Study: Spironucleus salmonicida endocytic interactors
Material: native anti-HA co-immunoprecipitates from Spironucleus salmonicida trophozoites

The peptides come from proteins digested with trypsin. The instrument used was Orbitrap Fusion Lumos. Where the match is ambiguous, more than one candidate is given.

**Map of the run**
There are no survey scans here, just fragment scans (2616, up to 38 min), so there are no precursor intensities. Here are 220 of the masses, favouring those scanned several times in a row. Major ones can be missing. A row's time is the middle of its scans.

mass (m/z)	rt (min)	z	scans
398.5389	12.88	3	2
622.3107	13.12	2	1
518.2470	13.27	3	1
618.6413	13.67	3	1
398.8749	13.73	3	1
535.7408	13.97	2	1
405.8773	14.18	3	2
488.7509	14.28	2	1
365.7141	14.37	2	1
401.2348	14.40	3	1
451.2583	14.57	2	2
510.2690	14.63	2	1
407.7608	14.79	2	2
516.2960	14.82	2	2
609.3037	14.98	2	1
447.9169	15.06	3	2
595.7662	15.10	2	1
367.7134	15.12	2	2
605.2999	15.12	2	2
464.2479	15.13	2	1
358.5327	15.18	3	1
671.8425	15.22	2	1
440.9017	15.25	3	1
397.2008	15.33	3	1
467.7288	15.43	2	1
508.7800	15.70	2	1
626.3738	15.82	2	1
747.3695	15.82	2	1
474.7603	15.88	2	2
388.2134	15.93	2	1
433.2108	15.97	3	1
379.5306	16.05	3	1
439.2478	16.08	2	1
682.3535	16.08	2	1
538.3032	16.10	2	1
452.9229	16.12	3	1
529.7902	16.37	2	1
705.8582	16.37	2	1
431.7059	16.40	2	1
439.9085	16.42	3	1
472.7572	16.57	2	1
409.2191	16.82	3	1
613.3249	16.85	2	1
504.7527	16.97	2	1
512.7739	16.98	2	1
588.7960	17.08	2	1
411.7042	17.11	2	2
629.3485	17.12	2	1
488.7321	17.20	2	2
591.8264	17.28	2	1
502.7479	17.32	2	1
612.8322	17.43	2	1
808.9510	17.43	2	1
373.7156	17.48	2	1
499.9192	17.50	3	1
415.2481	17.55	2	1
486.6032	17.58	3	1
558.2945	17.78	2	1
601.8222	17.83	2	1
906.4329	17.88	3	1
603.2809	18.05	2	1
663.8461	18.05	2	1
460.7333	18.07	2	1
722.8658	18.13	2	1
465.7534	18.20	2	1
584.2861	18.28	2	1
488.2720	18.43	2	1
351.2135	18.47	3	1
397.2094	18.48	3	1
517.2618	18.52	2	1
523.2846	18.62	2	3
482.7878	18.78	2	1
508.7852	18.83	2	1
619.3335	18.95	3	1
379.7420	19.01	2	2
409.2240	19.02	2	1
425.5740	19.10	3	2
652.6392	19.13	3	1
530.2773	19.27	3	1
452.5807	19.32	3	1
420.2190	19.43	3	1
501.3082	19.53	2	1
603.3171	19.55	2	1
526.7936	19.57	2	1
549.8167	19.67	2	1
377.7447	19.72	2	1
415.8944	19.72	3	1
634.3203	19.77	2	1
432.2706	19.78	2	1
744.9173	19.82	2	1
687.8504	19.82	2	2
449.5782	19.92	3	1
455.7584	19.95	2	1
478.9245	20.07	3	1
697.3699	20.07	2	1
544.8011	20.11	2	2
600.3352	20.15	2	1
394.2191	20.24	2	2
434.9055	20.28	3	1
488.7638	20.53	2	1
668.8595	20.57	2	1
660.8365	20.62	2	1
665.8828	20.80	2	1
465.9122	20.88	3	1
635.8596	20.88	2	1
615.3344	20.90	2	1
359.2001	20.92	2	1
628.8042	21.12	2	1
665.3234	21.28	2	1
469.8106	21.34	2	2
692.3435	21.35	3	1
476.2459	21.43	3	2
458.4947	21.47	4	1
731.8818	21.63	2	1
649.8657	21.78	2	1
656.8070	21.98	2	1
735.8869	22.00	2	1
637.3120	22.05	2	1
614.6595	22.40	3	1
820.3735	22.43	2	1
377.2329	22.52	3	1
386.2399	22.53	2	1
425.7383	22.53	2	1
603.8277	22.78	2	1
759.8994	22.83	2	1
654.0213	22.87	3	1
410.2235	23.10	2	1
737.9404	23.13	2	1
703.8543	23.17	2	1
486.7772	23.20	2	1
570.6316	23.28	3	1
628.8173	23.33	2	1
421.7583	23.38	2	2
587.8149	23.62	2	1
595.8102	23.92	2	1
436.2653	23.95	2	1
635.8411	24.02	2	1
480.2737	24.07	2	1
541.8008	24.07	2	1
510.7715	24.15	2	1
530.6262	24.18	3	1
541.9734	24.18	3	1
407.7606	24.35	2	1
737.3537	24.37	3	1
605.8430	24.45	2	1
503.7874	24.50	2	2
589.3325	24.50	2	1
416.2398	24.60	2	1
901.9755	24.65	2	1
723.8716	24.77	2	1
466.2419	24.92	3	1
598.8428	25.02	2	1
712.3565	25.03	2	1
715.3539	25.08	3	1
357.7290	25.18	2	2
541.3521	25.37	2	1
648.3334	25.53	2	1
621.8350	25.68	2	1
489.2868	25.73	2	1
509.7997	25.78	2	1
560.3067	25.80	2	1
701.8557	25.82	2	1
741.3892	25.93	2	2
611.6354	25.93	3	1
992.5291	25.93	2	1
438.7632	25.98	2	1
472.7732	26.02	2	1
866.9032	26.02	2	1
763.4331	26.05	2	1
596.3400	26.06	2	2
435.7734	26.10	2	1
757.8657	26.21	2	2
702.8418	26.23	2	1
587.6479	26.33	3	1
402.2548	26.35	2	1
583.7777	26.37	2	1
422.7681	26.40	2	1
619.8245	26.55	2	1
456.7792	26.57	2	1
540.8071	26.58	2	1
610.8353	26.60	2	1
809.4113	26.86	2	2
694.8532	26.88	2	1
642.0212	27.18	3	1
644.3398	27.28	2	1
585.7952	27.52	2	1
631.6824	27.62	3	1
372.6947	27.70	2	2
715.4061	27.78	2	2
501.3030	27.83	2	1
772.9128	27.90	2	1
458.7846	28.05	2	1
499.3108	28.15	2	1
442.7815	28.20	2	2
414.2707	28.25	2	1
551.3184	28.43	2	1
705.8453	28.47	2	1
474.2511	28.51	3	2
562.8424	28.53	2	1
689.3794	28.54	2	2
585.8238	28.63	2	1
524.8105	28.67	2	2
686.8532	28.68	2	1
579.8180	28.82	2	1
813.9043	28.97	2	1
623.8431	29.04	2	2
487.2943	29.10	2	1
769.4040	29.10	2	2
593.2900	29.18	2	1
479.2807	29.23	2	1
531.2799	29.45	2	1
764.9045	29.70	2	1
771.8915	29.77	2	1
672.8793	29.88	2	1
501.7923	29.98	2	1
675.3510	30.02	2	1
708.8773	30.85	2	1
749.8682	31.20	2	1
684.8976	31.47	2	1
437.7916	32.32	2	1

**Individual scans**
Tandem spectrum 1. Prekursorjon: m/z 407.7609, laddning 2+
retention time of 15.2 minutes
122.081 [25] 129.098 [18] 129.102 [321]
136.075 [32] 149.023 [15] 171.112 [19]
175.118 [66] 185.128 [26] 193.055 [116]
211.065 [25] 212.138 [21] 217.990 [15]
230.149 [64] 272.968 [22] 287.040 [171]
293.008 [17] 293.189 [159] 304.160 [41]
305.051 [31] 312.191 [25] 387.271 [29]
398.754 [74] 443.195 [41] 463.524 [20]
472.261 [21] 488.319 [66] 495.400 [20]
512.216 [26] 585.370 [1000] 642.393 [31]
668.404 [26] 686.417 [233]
What each peak is:
- y1+, 175.12
- b2-H2O+, 212.14
- b2+, 230.15
- y5++, 293.19
- b6-NH3++, 312.19
- y3+, 387.27
- prec-H2O++, 398.75
- y4+, 488.32
- y5+, 585.37
- y6-H2O+, 668.40
- y6+, 686.42
Putative peptide: KTPTIVR (confidence 99%)

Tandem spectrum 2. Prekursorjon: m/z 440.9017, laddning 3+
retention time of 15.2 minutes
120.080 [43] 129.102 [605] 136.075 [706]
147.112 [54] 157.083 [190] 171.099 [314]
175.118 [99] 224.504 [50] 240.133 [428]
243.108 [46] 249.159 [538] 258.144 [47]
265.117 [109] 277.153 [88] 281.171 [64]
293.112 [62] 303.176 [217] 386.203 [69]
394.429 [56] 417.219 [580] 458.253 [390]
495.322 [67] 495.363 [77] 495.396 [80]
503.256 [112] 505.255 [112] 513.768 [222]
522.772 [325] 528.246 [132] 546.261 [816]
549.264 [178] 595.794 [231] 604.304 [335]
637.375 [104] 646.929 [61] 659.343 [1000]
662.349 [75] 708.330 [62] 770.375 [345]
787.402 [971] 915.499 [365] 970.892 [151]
What each peak is:
- imm. Y, 136.08
- y1+, 175.12
- int EK-H2O, 240.13
- int NQ, 243.11
- a2+, 249.16
- int EK, 258.14
- int YE-CO, 265.12
- b2+, 277.15
- int YE, 293.11
- y2+, 303.18
- int EKQ, 386.20
- y3+, 417.22
- y7++, 458.25
- y8-H2O++, 513.77
- y8++, 522.77
- y4-H2O+, 528.25
- y4+, 546.26
- int YEKQ, 549.26
- y9-NH3++, 595.79
- y9++, 604.30
- y5+, 659.34
- b5+, 662.35
- y6-NH3+, 770.38
- y6+, 787.40
- y7+, 915.50
Putative peptide: LYEKQIENQR (confidence 99%)

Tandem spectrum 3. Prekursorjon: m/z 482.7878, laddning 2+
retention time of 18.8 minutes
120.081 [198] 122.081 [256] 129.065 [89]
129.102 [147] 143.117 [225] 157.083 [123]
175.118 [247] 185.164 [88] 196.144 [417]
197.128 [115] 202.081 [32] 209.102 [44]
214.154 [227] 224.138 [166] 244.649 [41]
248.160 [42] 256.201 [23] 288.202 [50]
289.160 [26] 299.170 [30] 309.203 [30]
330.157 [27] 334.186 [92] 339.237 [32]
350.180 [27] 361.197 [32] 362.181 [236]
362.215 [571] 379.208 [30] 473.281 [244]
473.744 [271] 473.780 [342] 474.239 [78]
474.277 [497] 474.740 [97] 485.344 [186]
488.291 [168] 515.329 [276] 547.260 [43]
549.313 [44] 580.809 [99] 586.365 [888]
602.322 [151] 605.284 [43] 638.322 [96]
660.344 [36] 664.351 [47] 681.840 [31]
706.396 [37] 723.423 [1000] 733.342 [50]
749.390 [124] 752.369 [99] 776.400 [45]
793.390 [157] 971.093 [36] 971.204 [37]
What each peak is:
- y1+, 175.12
- int HA, 209.10
- a2+, 214.15
- b2-H2O+, 224.14
- y2+, 288.20
- int ANL, 299.17
- b3-H2O+, 361.20
- b3-NH3+, 362.18
- y6++, 362.22
- b3+, 379.21
- prec-H2O++, 473.78
- prec-NH3++, 474.28
- y4+, 515.33
- b5-NH3+, 547.26
- y5+, 586.37
- b6-NH3+, 660.34
- y6-NH3+, 706.40
- y6+, 723.42
Putative peptide: QIHANLIR (confidence 99%)

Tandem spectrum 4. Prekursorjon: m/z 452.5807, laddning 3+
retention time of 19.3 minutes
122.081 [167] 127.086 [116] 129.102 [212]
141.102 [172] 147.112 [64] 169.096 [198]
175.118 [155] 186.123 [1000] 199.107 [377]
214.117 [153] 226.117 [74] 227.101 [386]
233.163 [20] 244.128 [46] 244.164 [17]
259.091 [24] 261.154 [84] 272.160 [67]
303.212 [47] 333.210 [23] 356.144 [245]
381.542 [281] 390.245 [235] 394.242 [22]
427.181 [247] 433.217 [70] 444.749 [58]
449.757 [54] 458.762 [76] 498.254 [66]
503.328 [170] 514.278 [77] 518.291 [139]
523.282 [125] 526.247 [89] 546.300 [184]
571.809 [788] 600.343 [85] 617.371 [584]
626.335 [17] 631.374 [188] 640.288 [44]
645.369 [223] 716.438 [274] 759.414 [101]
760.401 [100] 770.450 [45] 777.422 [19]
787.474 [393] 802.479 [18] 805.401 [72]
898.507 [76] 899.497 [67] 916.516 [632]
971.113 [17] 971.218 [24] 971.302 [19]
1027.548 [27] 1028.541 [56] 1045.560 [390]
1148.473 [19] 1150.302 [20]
What each peak is:
- y1+, 175.12
- a2+, 186.12
- int PE-CO, 199.11
- b2+, 214.12
- int PE, 227.10
- int EE, 259.09
- y2+, 303.21
- int PEE, 356.14
- y10+++, 381.54
- y3+, 390.25
- y7++, 394.24
- int PEEA, 427.18
- y8-H2O++, 449.76
- y8++, 458.76
- y4+, 503.33
- y9-H2O++, 514.28
- y9++, 523.28
- int PEEAV, 526.25
- y10++, 571.81
- y5-NH3+, 600.34
- y5+, 617.37
- b6+, 640.29
- y6+, 716.44
- y7-NH3+, 770.45
- y7+, 787.47
- y8-H2O+, 898.51
- y8-NH3+, 899.50
- y8+, 916.52
- y9-H2O+, 1027.55
- y9-NH3+, 1028.54
- y9+, 1045.56
Putative peptide: NVPEEAVNLSKR (confidence 99%)

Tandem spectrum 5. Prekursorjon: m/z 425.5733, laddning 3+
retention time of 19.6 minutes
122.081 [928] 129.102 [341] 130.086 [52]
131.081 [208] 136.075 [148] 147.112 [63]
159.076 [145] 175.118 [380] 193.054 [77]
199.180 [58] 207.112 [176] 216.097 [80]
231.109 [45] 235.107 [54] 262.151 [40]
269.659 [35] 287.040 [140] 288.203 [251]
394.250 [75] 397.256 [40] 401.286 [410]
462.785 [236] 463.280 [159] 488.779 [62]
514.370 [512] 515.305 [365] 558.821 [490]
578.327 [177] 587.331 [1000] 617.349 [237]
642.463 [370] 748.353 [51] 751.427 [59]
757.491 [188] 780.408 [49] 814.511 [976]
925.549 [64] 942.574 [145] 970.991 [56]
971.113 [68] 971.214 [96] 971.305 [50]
What each peak is:
- a2+, 131.08
- b2+, 159.08
- y1+, 175.12
- int SQ, 216.10
- y2+, 288.20
- y3+, 401.29
- y8-H2O++, 462.79
- y8-NH3++, 463.28
- y4+, 514.37
- y9++, 515.31
- y10++, 558.82
- y11-H2O++, 578.33
- y11++, 587.33
- y5+, 642.46
- y6+, 757.49
- y7+, 814.51
- y8-NH3+, 925.55
- y8+, 942.57
Putative peptide: TGSSQGDKLLIR (confidence 99%)

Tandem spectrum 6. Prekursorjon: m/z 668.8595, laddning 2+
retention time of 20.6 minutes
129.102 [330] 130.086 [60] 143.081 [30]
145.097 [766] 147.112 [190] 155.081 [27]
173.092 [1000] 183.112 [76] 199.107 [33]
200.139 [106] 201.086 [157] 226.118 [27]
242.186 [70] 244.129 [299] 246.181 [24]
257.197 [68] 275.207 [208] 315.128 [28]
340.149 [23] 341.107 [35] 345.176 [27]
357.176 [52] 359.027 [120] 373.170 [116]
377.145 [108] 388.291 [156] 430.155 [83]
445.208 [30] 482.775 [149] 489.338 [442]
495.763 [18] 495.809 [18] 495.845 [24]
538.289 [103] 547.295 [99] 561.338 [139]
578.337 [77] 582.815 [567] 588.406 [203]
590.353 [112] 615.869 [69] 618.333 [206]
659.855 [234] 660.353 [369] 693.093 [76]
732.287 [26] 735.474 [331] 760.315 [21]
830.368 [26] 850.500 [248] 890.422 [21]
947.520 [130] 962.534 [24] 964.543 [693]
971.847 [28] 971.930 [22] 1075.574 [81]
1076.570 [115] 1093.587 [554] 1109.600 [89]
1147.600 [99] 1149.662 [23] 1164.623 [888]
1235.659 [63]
What each peak is:
- y1-H2O+, 129.10
- y1-NH3+, 130.09
- int AA, 143.08
- a2+, 145.10
- y1+, 147.11
- b2-H2O+, 155.08
- b2+, 173.09
- int AE, 201.09
- b3-H2O+, 226.12
- int LK, 242.19
- b3+, 244.13
- y2-H2O+, 257.20
- y2+, 275.21
- int AEN, 315.13
- a4+, 345.18
- b4+, 373.17
- int NDF, 377.15
- y3+, 388.29
- int AEND, 430.16
- y8++, 482.78
- y4+, 489.34
- y9-H2O++, 538.29
- y9++, 547.30
- y10++, 582.82
- y5+, 588.41
- y11++, 618.33
- prec-H2O++, 659.86
- prec-H2O++ isotope, 660.35
- b7-NH3+, 732.29
- y6+, 735.47
- b8-H2O+, 830.37
- y7+, 850.50
- y8-NH3+, 947.52
- y8+, 964.54
- y9-H2O+, 1075.57
- y9+, 1093.59
- y10-NH3+, 1147.60
- y10+, 1164.62
- y11+, 1235.66
Putative peptide: TAAENDFVTLKK (confidence 99%)

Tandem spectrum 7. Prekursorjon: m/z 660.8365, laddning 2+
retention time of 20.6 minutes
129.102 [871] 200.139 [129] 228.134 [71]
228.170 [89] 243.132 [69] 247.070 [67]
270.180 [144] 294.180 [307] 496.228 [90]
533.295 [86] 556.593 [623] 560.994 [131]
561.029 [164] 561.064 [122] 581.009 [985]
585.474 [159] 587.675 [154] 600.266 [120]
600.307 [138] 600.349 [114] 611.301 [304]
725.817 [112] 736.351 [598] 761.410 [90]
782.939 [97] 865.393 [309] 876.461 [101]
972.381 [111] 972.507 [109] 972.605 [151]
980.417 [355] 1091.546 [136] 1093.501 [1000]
What each peak is:
- y1-H2O+, 129.10
- b2+, 228.17
- y2+, 294.18
- y10++, 611.30
- y6+, 736.35
- y7+, 865.39
- y8+, 980.42
- y9+, 1093.50
Putative peptide: VKLDEPESEFK (confidence 99%)

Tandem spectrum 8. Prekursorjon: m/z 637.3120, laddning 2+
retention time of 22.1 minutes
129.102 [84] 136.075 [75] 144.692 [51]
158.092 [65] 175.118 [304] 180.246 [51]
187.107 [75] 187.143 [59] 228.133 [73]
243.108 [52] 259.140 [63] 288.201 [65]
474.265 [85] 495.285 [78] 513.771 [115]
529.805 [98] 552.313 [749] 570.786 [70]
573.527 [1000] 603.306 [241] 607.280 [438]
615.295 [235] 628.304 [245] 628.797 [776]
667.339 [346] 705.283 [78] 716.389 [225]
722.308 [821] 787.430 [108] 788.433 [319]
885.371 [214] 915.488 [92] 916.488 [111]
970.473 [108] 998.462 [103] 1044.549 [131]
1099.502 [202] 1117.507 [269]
What each peak is:
- imm. Y, 136.08
- y1-NH3+, 158.09
- y1+, 175.12
- y2-NH3+, 259.14
- y4+, 552.31
- b5+, 607.28
- prec-H2O++, 628.30
- prec-NH3++, 628.80
- y5+, 667.34
- b6-NH3+, 705.28
- b6+, 722.31
- b7+, 885.37
- b8+, 998.46
- b9+, 1099.50
- y9+, 1117.51
Putative peptide: RTSFDDYITR (confidence 99%)
Likely co-fragmented peptide: INQQALEGEIR (2+), giving b2+ 228.13, y2+ 288.20, y4+ 474.27, y5+ 603.31, y6+ 716.39, y7+ 787.43, y8+ 915.49

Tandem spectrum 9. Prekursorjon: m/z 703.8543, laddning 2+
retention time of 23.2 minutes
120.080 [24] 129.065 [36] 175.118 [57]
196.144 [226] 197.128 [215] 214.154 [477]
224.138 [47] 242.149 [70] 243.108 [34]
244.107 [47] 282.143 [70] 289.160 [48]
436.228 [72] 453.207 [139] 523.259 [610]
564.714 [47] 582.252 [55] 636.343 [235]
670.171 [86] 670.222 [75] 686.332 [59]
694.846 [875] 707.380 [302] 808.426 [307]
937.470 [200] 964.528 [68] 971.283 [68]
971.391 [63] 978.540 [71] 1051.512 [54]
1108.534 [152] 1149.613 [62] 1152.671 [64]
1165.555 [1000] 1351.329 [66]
What each peak is:
- imm. F, 120.08
- y1+, 175.12
- a2+, 214.15
- b2-H2O+, 224.14
- b2+, 242.15
- b3-NH3+, 282.14
- y2+, 289.16
- y3+, 436.23
- b5-NH3+, 453.21
- y4+, 523.26
- b6-NH3+, 582.25
- y5+, 636.34
- prec-H2O++, 694.85
- y6+, 707.38
- y7+, 808.43
- y8+, 937.47
- y9+, 1051.51
- y10+, 1108.53
- y11+, 1165.56
Putative peptide: QIGGNETAISFNR (confidence 99%)

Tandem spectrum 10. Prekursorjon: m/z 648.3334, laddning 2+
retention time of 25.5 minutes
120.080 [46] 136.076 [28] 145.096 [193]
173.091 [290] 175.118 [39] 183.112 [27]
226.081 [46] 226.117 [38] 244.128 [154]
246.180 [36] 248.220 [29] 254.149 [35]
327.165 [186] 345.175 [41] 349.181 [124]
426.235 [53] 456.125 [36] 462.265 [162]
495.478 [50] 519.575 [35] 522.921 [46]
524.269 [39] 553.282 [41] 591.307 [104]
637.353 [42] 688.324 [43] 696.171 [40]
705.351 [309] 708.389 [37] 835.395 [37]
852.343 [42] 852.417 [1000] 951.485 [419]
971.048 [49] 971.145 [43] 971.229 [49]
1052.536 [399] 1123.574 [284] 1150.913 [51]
What each peak is:
- imm. F, 120.08
- a2+, 145.10
- b2+, 173.09
- y1+, 175.12
- b3-H2O+, 226.12
- b3+, 244.13
- b4-H2O+, 327.17
- b4+, 345.18
- y3+, 349.18
- b5-H2O+, 426.24
- y4+, 462.27
- y10-H2O++, 553.28
- b6+, 591.31
- b7-NH3+, 688.32
- b7+, 705.35
- y7-NH3+, 835.40
- y7+, 852.42
- y8+, 951.49
- y9+, 1052.54
- y10+, 1123.57
Putative peptide: TAATVFNEISSR (confidence 99%)

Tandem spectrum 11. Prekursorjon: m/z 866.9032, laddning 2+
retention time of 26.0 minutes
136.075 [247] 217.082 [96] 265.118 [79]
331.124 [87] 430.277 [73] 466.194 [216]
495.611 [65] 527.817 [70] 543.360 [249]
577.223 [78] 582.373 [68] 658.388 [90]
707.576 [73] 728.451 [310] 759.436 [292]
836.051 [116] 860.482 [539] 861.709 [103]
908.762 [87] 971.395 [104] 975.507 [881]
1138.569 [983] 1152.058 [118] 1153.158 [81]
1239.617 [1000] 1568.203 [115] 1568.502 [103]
What each peak is:
- imm. Y, 136.08
- b2+, 217.08
- int YT, 265.12
- b4+, 331.12
- y4+, 430.28
- y5+, 543.36
- b6-H2O+, 577.22
- y6+, 658.39
- y7+, 759.44
- y8+, 860.48
- y9+, 975.51
- y10+, 1138.57
- y11+, 1239.62
Putative peptide: TDGGYTYDTTDLAAIR (confidence 99%)

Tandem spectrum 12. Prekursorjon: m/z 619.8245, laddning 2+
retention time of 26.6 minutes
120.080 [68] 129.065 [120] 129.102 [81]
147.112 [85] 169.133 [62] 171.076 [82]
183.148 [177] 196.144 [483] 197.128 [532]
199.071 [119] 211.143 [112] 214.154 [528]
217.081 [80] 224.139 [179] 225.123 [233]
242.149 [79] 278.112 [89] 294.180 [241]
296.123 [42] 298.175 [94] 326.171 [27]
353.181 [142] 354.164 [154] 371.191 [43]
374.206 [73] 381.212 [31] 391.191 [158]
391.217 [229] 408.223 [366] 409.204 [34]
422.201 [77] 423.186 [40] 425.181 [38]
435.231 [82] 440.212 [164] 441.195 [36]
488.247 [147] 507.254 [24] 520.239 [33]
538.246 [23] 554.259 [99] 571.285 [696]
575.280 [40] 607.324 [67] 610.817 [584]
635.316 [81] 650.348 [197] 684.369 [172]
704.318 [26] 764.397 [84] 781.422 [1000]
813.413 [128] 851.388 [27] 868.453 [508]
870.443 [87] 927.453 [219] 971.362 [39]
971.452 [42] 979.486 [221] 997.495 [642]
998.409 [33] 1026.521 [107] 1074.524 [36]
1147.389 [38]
What each peak is:
- imm. F, 120.08
- y1-H2O+, 129.10
- y1+, 147.11
- int PI-CO, 183.15
- int ES-H2O, 199.07
- int PI, 211.14
- a2+, 214.15
- int ES, 217.08
- b2-H2O+, 224.14
- b2-NH3+, 225.12
- b2+, 242.15
- int YN, 278.11
- y2+, 294.18
- int SPI, 298.18
- b3-H2O+, 353.18
- b3-NH3+, 354.16
- b3+, 371.19
- int PIY, 374.21
- y6++, 391.22
- y3+, 408.22
- int YNF, 425.18
- b4-H2O+, 440.21
- b4-NH3+, 441.20
- int PIYN, 488.25
- b5-NH3+, 538.25
- y4-NH3+, 554.26
- y4+, 571.29
- prec-H2O++, 610.82
- int PIYNF, 635.32
- b6-H2O+, 650.35
- y5+, 684.37
- y6-NH3+, 764.40
- y6+, 781.42
- b7-H2O+, 813.41
- y7+, 868.45
- b8-H2O+, 927.45
- y8-H2O+, 979.49
- y8+, 997.50
- b9-H2O+, 1074.52
Putative peptide: QIESPIYNFK (confidence 99%)

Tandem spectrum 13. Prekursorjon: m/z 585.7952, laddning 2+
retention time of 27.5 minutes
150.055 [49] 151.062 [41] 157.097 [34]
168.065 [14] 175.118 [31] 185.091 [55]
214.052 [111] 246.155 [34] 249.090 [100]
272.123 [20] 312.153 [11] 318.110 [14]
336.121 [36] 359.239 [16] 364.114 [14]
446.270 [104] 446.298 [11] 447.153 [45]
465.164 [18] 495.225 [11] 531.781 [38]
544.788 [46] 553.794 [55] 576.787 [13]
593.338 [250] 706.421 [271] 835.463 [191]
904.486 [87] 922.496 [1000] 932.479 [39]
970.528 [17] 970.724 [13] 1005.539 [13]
What each peak is:
- y1+, 175.12
- b2-CH4SO+, 185.09
- y2+, 246.16
- b2+, 249.09
- b3-CH4SO+, 272.12
- b3-H2O+, 318.11
- b3+, 336.12
- y3+, 359.24
- int M[+15.9949]SE, 364.11
- y4+, 446.27
- b4-H2O+, 447.15
- b4+, 465.16
- prec-CH4SO++, 553.79
- prec-H2O++, 576.79
- y5+, 593.34
- y6+, 706.42
- y7+, 835.46
- y8-H2O+, 904.49
- y8+, 922.50
- y9-CH4SO+, 1005.54
Putative peptide: TM[+15.9949]SELFSLAR (confidence 99%)

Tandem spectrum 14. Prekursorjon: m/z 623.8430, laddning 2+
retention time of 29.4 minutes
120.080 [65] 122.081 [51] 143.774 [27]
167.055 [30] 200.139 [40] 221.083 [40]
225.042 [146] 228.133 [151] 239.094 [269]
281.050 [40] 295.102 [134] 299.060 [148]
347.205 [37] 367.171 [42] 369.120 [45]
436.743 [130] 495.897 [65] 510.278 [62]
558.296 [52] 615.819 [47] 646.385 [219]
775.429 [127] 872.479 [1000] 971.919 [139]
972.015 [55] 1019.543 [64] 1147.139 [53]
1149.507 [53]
What each peak is:
- imm. F, 120.08
- a3+, 200.14
- b3+, 228.13
- y8++, 436.74
- y9++, 510.28
- y6+, 646.39
- y7+, 775.43
- y8+, 872.48
- y9+, 1019.54
Putative peptide: AGVFPEGSLTLR (confidence 90%)

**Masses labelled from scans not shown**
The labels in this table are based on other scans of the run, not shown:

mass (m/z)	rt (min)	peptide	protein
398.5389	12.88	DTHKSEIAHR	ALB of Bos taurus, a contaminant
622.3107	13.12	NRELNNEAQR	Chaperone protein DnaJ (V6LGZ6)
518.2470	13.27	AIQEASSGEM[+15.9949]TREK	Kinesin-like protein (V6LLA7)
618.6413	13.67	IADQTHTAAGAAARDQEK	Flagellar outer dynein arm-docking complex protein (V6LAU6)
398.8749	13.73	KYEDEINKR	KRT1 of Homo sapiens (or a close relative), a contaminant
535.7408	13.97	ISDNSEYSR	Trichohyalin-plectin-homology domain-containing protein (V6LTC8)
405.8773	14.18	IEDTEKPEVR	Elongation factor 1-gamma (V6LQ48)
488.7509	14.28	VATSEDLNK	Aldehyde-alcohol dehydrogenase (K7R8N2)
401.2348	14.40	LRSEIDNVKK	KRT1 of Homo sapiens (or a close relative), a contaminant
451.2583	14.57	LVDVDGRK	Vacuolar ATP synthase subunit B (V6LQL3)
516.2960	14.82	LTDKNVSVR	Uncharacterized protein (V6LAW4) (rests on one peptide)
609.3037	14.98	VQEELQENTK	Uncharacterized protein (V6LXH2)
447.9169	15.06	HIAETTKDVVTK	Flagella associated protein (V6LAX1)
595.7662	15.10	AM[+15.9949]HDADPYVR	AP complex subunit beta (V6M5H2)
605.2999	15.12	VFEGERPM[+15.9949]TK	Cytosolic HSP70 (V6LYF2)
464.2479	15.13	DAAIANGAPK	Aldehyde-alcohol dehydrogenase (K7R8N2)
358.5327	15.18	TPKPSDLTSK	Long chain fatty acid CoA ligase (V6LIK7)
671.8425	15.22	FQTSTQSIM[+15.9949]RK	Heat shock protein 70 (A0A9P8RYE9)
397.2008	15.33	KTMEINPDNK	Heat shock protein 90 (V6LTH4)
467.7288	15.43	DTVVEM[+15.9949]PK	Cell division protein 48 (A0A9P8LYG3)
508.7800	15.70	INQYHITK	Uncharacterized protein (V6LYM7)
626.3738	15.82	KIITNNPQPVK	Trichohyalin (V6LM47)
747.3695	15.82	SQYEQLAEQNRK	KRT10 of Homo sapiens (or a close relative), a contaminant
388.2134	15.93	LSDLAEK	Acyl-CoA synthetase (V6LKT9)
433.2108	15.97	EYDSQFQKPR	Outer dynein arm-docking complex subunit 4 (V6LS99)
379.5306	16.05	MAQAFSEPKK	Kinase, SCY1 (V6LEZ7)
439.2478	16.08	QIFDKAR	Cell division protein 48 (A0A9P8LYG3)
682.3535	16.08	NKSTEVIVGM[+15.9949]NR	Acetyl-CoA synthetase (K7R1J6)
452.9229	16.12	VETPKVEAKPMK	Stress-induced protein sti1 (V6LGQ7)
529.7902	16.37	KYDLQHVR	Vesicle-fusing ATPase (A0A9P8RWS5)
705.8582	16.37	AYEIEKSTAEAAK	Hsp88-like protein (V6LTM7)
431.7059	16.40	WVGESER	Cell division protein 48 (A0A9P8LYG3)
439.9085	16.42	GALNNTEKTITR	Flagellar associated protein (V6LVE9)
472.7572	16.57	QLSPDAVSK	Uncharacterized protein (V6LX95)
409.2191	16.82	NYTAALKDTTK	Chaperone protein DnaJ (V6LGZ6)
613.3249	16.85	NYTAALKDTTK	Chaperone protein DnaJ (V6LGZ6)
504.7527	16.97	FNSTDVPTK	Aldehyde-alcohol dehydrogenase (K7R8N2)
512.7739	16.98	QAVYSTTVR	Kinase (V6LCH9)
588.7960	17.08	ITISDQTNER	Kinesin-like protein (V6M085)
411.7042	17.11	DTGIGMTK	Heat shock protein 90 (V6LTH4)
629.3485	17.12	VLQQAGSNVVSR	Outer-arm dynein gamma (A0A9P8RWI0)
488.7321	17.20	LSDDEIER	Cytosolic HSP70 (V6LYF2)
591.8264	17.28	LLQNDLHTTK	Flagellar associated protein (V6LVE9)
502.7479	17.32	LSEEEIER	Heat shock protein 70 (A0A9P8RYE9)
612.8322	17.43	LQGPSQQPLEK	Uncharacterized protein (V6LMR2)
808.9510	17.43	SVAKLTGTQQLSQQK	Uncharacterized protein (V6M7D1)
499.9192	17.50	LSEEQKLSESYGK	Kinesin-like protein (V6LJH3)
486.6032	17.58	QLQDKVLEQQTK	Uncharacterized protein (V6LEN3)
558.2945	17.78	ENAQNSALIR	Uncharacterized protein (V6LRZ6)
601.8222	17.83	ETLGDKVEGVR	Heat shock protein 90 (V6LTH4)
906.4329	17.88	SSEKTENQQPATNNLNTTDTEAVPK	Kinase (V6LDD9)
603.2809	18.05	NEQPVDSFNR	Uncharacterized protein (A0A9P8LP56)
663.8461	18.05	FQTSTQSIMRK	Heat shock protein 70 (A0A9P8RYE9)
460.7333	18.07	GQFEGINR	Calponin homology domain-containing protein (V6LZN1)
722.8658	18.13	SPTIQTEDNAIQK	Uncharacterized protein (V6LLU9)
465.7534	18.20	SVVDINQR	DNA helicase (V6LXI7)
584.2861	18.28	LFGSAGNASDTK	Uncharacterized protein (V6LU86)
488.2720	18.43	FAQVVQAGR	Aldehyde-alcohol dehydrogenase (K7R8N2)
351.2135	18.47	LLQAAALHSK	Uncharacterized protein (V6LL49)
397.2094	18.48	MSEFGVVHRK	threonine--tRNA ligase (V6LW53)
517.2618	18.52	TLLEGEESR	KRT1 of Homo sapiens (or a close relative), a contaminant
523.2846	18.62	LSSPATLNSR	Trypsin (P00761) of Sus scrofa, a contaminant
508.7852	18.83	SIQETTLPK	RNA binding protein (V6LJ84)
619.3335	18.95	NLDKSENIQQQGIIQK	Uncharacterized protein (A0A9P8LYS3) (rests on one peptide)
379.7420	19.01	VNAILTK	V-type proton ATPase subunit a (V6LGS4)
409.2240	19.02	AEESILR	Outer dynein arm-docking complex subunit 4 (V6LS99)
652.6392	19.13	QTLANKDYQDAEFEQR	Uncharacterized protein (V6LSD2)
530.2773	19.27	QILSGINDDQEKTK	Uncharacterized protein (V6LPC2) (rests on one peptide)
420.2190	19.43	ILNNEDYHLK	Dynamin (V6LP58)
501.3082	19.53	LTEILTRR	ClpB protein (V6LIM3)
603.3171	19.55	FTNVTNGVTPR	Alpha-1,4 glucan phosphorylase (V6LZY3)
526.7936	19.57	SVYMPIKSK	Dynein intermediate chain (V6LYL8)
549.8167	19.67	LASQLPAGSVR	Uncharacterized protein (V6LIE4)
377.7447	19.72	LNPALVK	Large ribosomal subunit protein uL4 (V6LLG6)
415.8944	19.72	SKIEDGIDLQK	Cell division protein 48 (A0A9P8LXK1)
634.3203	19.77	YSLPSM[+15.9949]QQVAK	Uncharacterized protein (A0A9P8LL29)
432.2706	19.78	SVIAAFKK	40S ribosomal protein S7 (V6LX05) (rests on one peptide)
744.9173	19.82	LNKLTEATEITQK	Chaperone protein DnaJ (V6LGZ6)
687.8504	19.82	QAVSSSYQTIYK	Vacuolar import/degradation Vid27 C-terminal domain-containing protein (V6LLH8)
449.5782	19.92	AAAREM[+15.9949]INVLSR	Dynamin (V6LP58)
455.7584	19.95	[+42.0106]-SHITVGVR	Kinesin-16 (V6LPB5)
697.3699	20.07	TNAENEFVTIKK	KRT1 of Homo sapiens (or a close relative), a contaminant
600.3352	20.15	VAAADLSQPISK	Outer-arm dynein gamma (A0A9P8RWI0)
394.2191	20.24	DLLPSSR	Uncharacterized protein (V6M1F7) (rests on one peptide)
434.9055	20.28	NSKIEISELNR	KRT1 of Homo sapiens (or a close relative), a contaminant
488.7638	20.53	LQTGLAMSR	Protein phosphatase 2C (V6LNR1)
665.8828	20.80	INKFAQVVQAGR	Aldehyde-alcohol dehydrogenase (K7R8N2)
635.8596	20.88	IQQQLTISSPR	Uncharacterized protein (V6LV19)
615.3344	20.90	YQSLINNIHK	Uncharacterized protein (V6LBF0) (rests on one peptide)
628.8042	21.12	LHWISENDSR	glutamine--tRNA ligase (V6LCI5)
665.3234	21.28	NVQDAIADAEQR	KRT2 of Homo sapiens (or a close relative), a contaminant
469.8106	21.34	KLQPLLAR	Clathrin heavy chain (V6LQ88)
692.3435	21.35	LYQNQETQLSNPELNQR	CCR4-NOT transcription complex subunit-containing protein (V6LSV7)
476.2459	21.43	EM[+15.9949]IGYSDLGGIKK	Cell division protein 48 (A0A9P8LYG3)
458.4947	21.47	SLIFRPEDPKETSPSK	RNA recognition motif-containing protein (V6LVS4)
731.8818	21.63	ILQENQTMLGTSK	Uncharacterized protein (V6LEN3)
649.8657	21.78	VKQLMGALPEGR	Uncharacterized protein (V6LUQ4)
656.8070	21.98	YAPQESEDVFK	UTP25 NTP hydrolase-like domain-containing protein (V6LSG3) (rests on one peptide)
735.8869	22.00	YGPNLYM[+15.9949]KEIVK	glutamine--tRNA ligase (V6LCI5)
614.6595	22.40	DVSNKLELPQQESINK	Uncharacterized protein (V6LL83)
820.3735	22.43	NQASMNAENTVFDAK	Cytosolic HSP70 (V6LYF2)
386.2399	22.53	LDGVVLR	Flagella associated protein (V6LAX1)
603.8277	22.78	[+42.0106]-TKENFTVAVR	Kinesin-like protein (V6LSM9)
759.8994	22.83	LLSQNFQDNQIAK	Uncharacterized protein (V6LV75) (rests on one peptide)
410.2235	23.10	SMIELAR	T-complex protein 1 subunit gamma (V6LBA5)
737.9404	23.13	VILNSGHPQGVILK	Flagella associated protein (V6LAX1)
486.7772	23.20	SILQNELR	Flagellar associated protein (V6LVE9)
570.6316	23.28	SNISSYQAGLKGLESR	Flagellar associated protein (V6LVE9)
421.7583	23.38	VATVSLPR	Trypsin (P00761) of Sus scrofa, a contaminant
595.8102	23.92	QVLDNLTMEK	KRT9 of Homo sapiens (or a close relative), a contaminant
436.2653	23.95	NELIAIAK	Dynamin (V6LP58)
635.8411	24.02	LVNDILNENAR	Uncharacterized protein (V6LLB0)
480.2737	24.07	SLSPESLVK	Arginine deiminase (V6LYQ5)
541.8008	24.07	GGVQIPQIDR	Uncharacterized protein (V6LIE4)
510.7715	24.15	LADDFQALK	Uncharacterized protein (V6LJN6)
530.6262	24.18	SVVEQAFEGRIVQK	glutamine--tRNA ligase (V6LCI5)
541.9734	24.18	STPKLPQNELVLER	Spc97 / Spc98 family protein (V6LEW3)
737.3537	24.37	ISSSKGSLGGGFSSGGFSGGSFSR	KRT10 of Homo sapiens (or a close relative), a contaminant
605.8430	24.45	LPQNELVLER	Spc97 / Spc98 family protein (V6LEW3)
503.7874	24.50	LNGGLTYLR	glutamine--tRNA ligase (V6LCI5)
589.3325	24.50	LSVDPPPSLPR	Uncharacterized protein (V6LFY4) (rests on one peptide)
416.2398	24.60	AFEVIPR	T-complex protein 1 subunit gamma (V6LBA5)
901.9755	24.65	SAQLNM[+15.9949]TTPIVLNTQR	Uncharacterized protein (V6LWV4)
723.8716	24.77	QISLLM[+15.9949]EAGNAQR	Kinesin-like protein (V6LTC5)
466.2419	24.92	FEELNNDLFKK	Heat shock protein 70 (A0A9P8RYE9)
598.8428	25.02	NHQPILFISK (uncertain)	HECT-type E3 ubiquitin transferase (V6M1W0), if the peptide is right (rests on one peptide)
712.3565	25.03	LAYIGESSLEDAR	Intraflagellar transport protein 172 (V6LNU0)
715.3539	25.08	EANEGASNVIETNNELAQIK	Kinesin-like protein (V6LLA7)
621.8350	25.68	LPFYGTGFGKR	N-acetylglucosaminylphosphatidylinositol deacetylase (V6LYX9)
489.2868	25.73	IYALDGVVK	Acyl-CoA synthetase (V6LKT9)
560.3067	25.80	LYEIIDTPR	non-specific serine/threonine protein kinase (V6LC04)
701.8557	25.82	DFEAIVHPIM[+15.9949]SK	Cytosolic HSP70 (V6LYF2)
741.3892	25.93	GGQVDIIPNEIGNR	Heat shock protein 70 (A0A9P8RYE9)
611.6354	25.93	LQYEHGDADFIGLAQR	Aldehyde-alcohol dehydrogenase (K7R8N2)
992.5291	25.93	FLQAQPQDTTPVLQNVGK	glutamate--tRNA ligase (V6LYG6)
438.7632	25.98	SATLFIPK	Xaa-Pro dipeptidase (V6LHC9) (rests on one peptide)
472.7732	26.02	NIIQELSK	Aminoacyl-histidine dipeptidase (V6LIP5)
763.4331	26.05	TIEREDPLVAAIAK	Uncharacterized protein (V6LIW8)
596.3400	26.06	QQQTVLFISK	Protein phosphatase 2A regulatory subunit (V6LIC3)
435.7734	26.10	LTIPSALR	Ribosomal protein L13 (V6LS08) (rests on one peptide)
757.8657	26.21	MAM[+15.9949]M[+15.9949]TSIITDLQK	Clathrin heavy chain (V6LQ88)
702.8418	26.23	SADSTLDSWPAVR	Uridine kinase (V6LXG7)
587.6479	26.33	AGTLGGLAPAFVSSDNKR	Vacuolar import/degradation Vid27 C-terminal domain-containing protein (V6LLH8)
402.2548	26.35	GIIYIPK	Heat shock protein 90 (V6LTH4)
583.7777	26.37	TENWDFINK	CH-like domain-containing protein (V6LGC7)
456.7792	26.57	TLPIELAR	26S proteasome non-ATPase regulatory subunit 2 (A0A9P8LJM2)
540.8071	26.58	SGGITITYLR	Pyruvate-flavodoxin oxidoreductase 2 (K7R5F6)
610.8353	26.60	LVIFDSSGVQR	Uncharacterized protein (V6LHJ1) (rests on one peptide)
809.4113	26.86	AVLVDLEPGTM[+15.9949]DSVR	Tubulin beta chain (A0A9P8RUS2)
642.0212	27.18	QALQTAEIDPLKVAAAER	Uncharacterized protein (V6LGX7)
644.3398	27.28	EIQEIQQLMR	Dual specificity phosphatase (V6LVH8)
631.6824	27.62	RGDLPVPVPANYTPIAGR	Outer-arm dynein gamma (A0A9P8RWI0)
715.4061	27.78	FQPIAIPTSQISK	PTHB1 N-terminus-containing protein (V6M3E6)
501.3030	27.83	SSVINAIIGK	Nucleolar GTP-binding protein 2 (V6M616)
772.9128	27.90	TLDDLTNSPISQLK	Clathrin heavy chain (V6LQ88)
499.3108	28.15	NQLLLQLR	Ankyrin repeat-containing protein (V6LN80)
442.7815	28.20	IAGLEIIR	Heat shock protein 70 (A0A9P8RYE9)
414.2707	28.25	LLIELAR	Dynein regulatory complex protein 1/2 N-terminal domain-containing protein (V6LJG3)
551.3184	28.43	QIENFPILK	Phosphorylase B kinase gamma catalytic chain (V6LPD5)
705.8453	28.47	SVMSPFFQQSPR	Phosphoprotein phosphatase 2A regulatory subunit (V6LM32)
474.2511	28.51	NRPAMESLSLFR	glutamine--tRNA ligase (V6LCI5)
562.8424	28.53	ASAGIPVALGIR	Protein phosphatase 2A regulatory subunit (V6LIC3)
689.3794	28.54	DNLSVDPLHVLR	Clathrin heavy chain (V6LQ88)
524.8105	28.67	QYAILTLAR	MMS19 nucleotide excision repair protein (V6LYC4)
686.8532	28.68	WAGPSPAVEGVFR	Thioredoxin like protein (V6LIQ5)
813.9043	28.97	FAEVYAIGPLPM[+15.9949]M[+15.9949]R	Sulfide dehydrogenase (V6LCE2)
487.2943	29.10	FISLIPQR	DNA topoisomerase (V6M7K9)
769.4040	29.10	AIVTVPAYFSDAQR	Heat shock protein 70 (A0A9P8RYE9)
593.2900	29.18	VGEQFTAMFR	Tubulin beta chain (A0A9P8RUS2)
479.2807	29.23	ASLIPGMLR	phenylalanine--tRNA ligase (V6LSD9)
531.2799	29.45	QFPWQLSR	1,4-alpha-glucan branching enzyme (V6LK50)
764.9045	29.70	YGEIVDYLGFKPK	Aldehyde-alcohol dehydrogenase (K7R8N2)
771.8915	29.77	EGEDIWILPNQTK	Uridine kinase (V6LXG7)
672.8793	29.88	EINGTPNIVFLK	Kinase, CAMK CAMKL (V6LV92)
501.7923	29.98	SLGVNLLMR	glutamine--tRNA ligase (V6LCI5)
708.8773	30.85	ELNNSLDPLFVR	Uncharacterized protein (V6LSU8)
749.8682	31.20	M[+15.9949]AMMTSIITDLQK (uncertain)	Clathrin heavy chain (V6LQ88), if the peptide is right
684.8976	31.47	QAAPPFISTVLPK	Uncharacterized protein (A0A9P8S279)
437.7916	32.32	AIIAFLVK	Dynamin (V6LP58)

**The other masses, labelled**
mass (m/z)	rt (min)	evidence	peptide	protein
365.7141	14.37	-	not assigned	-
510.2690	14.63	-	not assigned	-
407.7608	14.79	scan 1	KTPTIVR	Nucleolar GTP-binding protein 1 (V6M061)
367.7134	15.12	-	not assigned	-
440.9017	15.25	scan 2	LYEKQIENQR	TNase-like domain-containing protein (V6LHU4)
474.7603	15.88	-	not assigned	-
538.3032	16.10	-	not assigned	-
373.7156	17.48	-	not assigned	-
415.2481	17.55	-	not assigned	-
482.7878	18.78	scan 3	QIHANLIR	Glycogen [starch] synthase (V6LU30)
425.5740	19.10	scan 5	TGSSQGDKLLIR	Uncharacterized protein (V6LKU3)
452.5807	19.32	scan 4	NVPEEAVNLSKR	Intraflagellar transport protein 81 (V6LJI5)
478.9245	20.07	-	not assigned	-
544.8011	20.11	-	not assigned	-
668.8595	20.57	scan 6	TAAENDFVTLKK	KRT2 of Homo sapiens (or a close relative), a contaminant
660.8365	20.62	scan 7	VKLDEPESEFK	Uncharacterized protein (V6M798)
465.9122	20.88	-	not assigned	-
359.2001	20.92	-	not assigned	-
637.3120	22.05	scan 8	RTSFDDYITR	Heat shock protein 90 (V6LTH4)
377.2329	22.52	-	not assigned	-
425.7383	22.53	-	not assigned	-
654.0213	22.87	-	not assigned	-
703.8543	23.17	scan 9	QIGGNETAISFNR	Uncharacterized protein (V6LU78)
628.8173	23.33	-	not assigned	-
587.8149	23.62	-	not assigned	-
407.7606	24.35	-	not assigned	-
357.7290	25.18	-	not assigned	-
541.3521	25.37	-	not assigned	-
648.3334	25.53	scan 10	TAATVFNEISSR	Kinesin-like protein (V6LQW1)
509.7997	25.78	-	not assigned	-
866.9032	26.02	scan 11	TDGGYTYDTTDLAAIR	arginine--tRNA ligase (V6LC91)
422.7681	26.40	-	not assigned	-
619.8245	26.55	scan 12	QIESPIYNFK	Uridine kinase (V6LVN2)
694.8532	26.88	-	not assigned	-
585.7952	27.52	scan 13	TM[+15.9949]SELFSLAR	Acetyl-CoA synthetase (K7R1J6)
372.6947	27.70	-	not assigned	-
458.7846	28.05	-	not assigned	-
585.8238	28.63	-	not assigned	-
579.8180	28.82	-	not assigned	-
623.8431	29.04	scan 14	AGVFPEGSLTLR	glutamine--tRNA ligase (V6LCI5)
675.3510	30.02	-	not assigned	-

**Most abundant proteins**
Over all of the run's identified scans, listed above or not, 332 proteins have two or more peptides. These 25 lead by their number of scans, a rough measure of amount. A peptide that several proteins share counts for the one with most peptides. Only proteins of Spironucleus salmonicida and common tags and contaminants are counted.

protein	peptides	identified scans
Clathrin heavy chain (SS50377_14164, V6LQ88)	40	59
Cytosolic HSP70 (SS50377_14414, V6LYF2)	29	55
Heat shock protein 70 (SS50377_23526, A0A9P8RYE9)	31	48
Dynamin (SS50377_14011, V6LP58)	29	38
Acetyl-CoA synthetase (SS50377_17557, K7R1J6)	26	36
Heat shock protein 90 (SS50377_11929, V6LTH4)	26	36
Keratin, type II cytoskeletal 1 (KRT1, P04264, Homo sapiens), a common contaminant	24	34
glutamine--tRNA ligase (SS50377_18464, V6LCI5)	24	34
Chaperone protein DnaJ (SS50377_16409, V6LGZ6)	23	31
Elongation factor 2 (SS50377_15477, V6LIQ4)	20	29
Aldehyde-alcohol dehydrogenase (SS50377_16326, K7R8N2)	21	28
Keratin, type I cytoskeletal 10 (KRT10, P13645, Homo sapiens), a common contaminant	20	25
glutamate--tRNA ligase (SS50377_11077, V6LYG6)	19	25
Flagella associated protein (SS50377_18902, V6LAX1)	18	25
ABC transporter family protein (SS50377_12811, V6LR69)	16	23
Kinesin-like protein (SS50377_16259, V6LT35)	18	21
Flagellar associated protein (SS50377_11648, V6LVE9)	15	20
Kinase, SCY1 (SS50377_17229, V6LEZ7)	13	20
Flagellar outer dynein arm-docking complex protein (SS50377_19062, V6LAU6)	11	19
Dynein intermediate chain (SS50377_10278, V6LYL8)	15	18
Outer dynein arm-docking complex subunit 4 (SS50377_12521, V6LS99)	14	16
threonine--tRNA ligase (SS50377_10888, V6LW53)	13	16
Threonine dehydratase (SS50377_22955, A0A9P8LW34)	12	16
Sulfide dehydrogenase (SS50377_19044, V6LCE2)	13	15
H(+)-transporting two-sector ATPase (SS50377_11106, V6LVP9)	13	15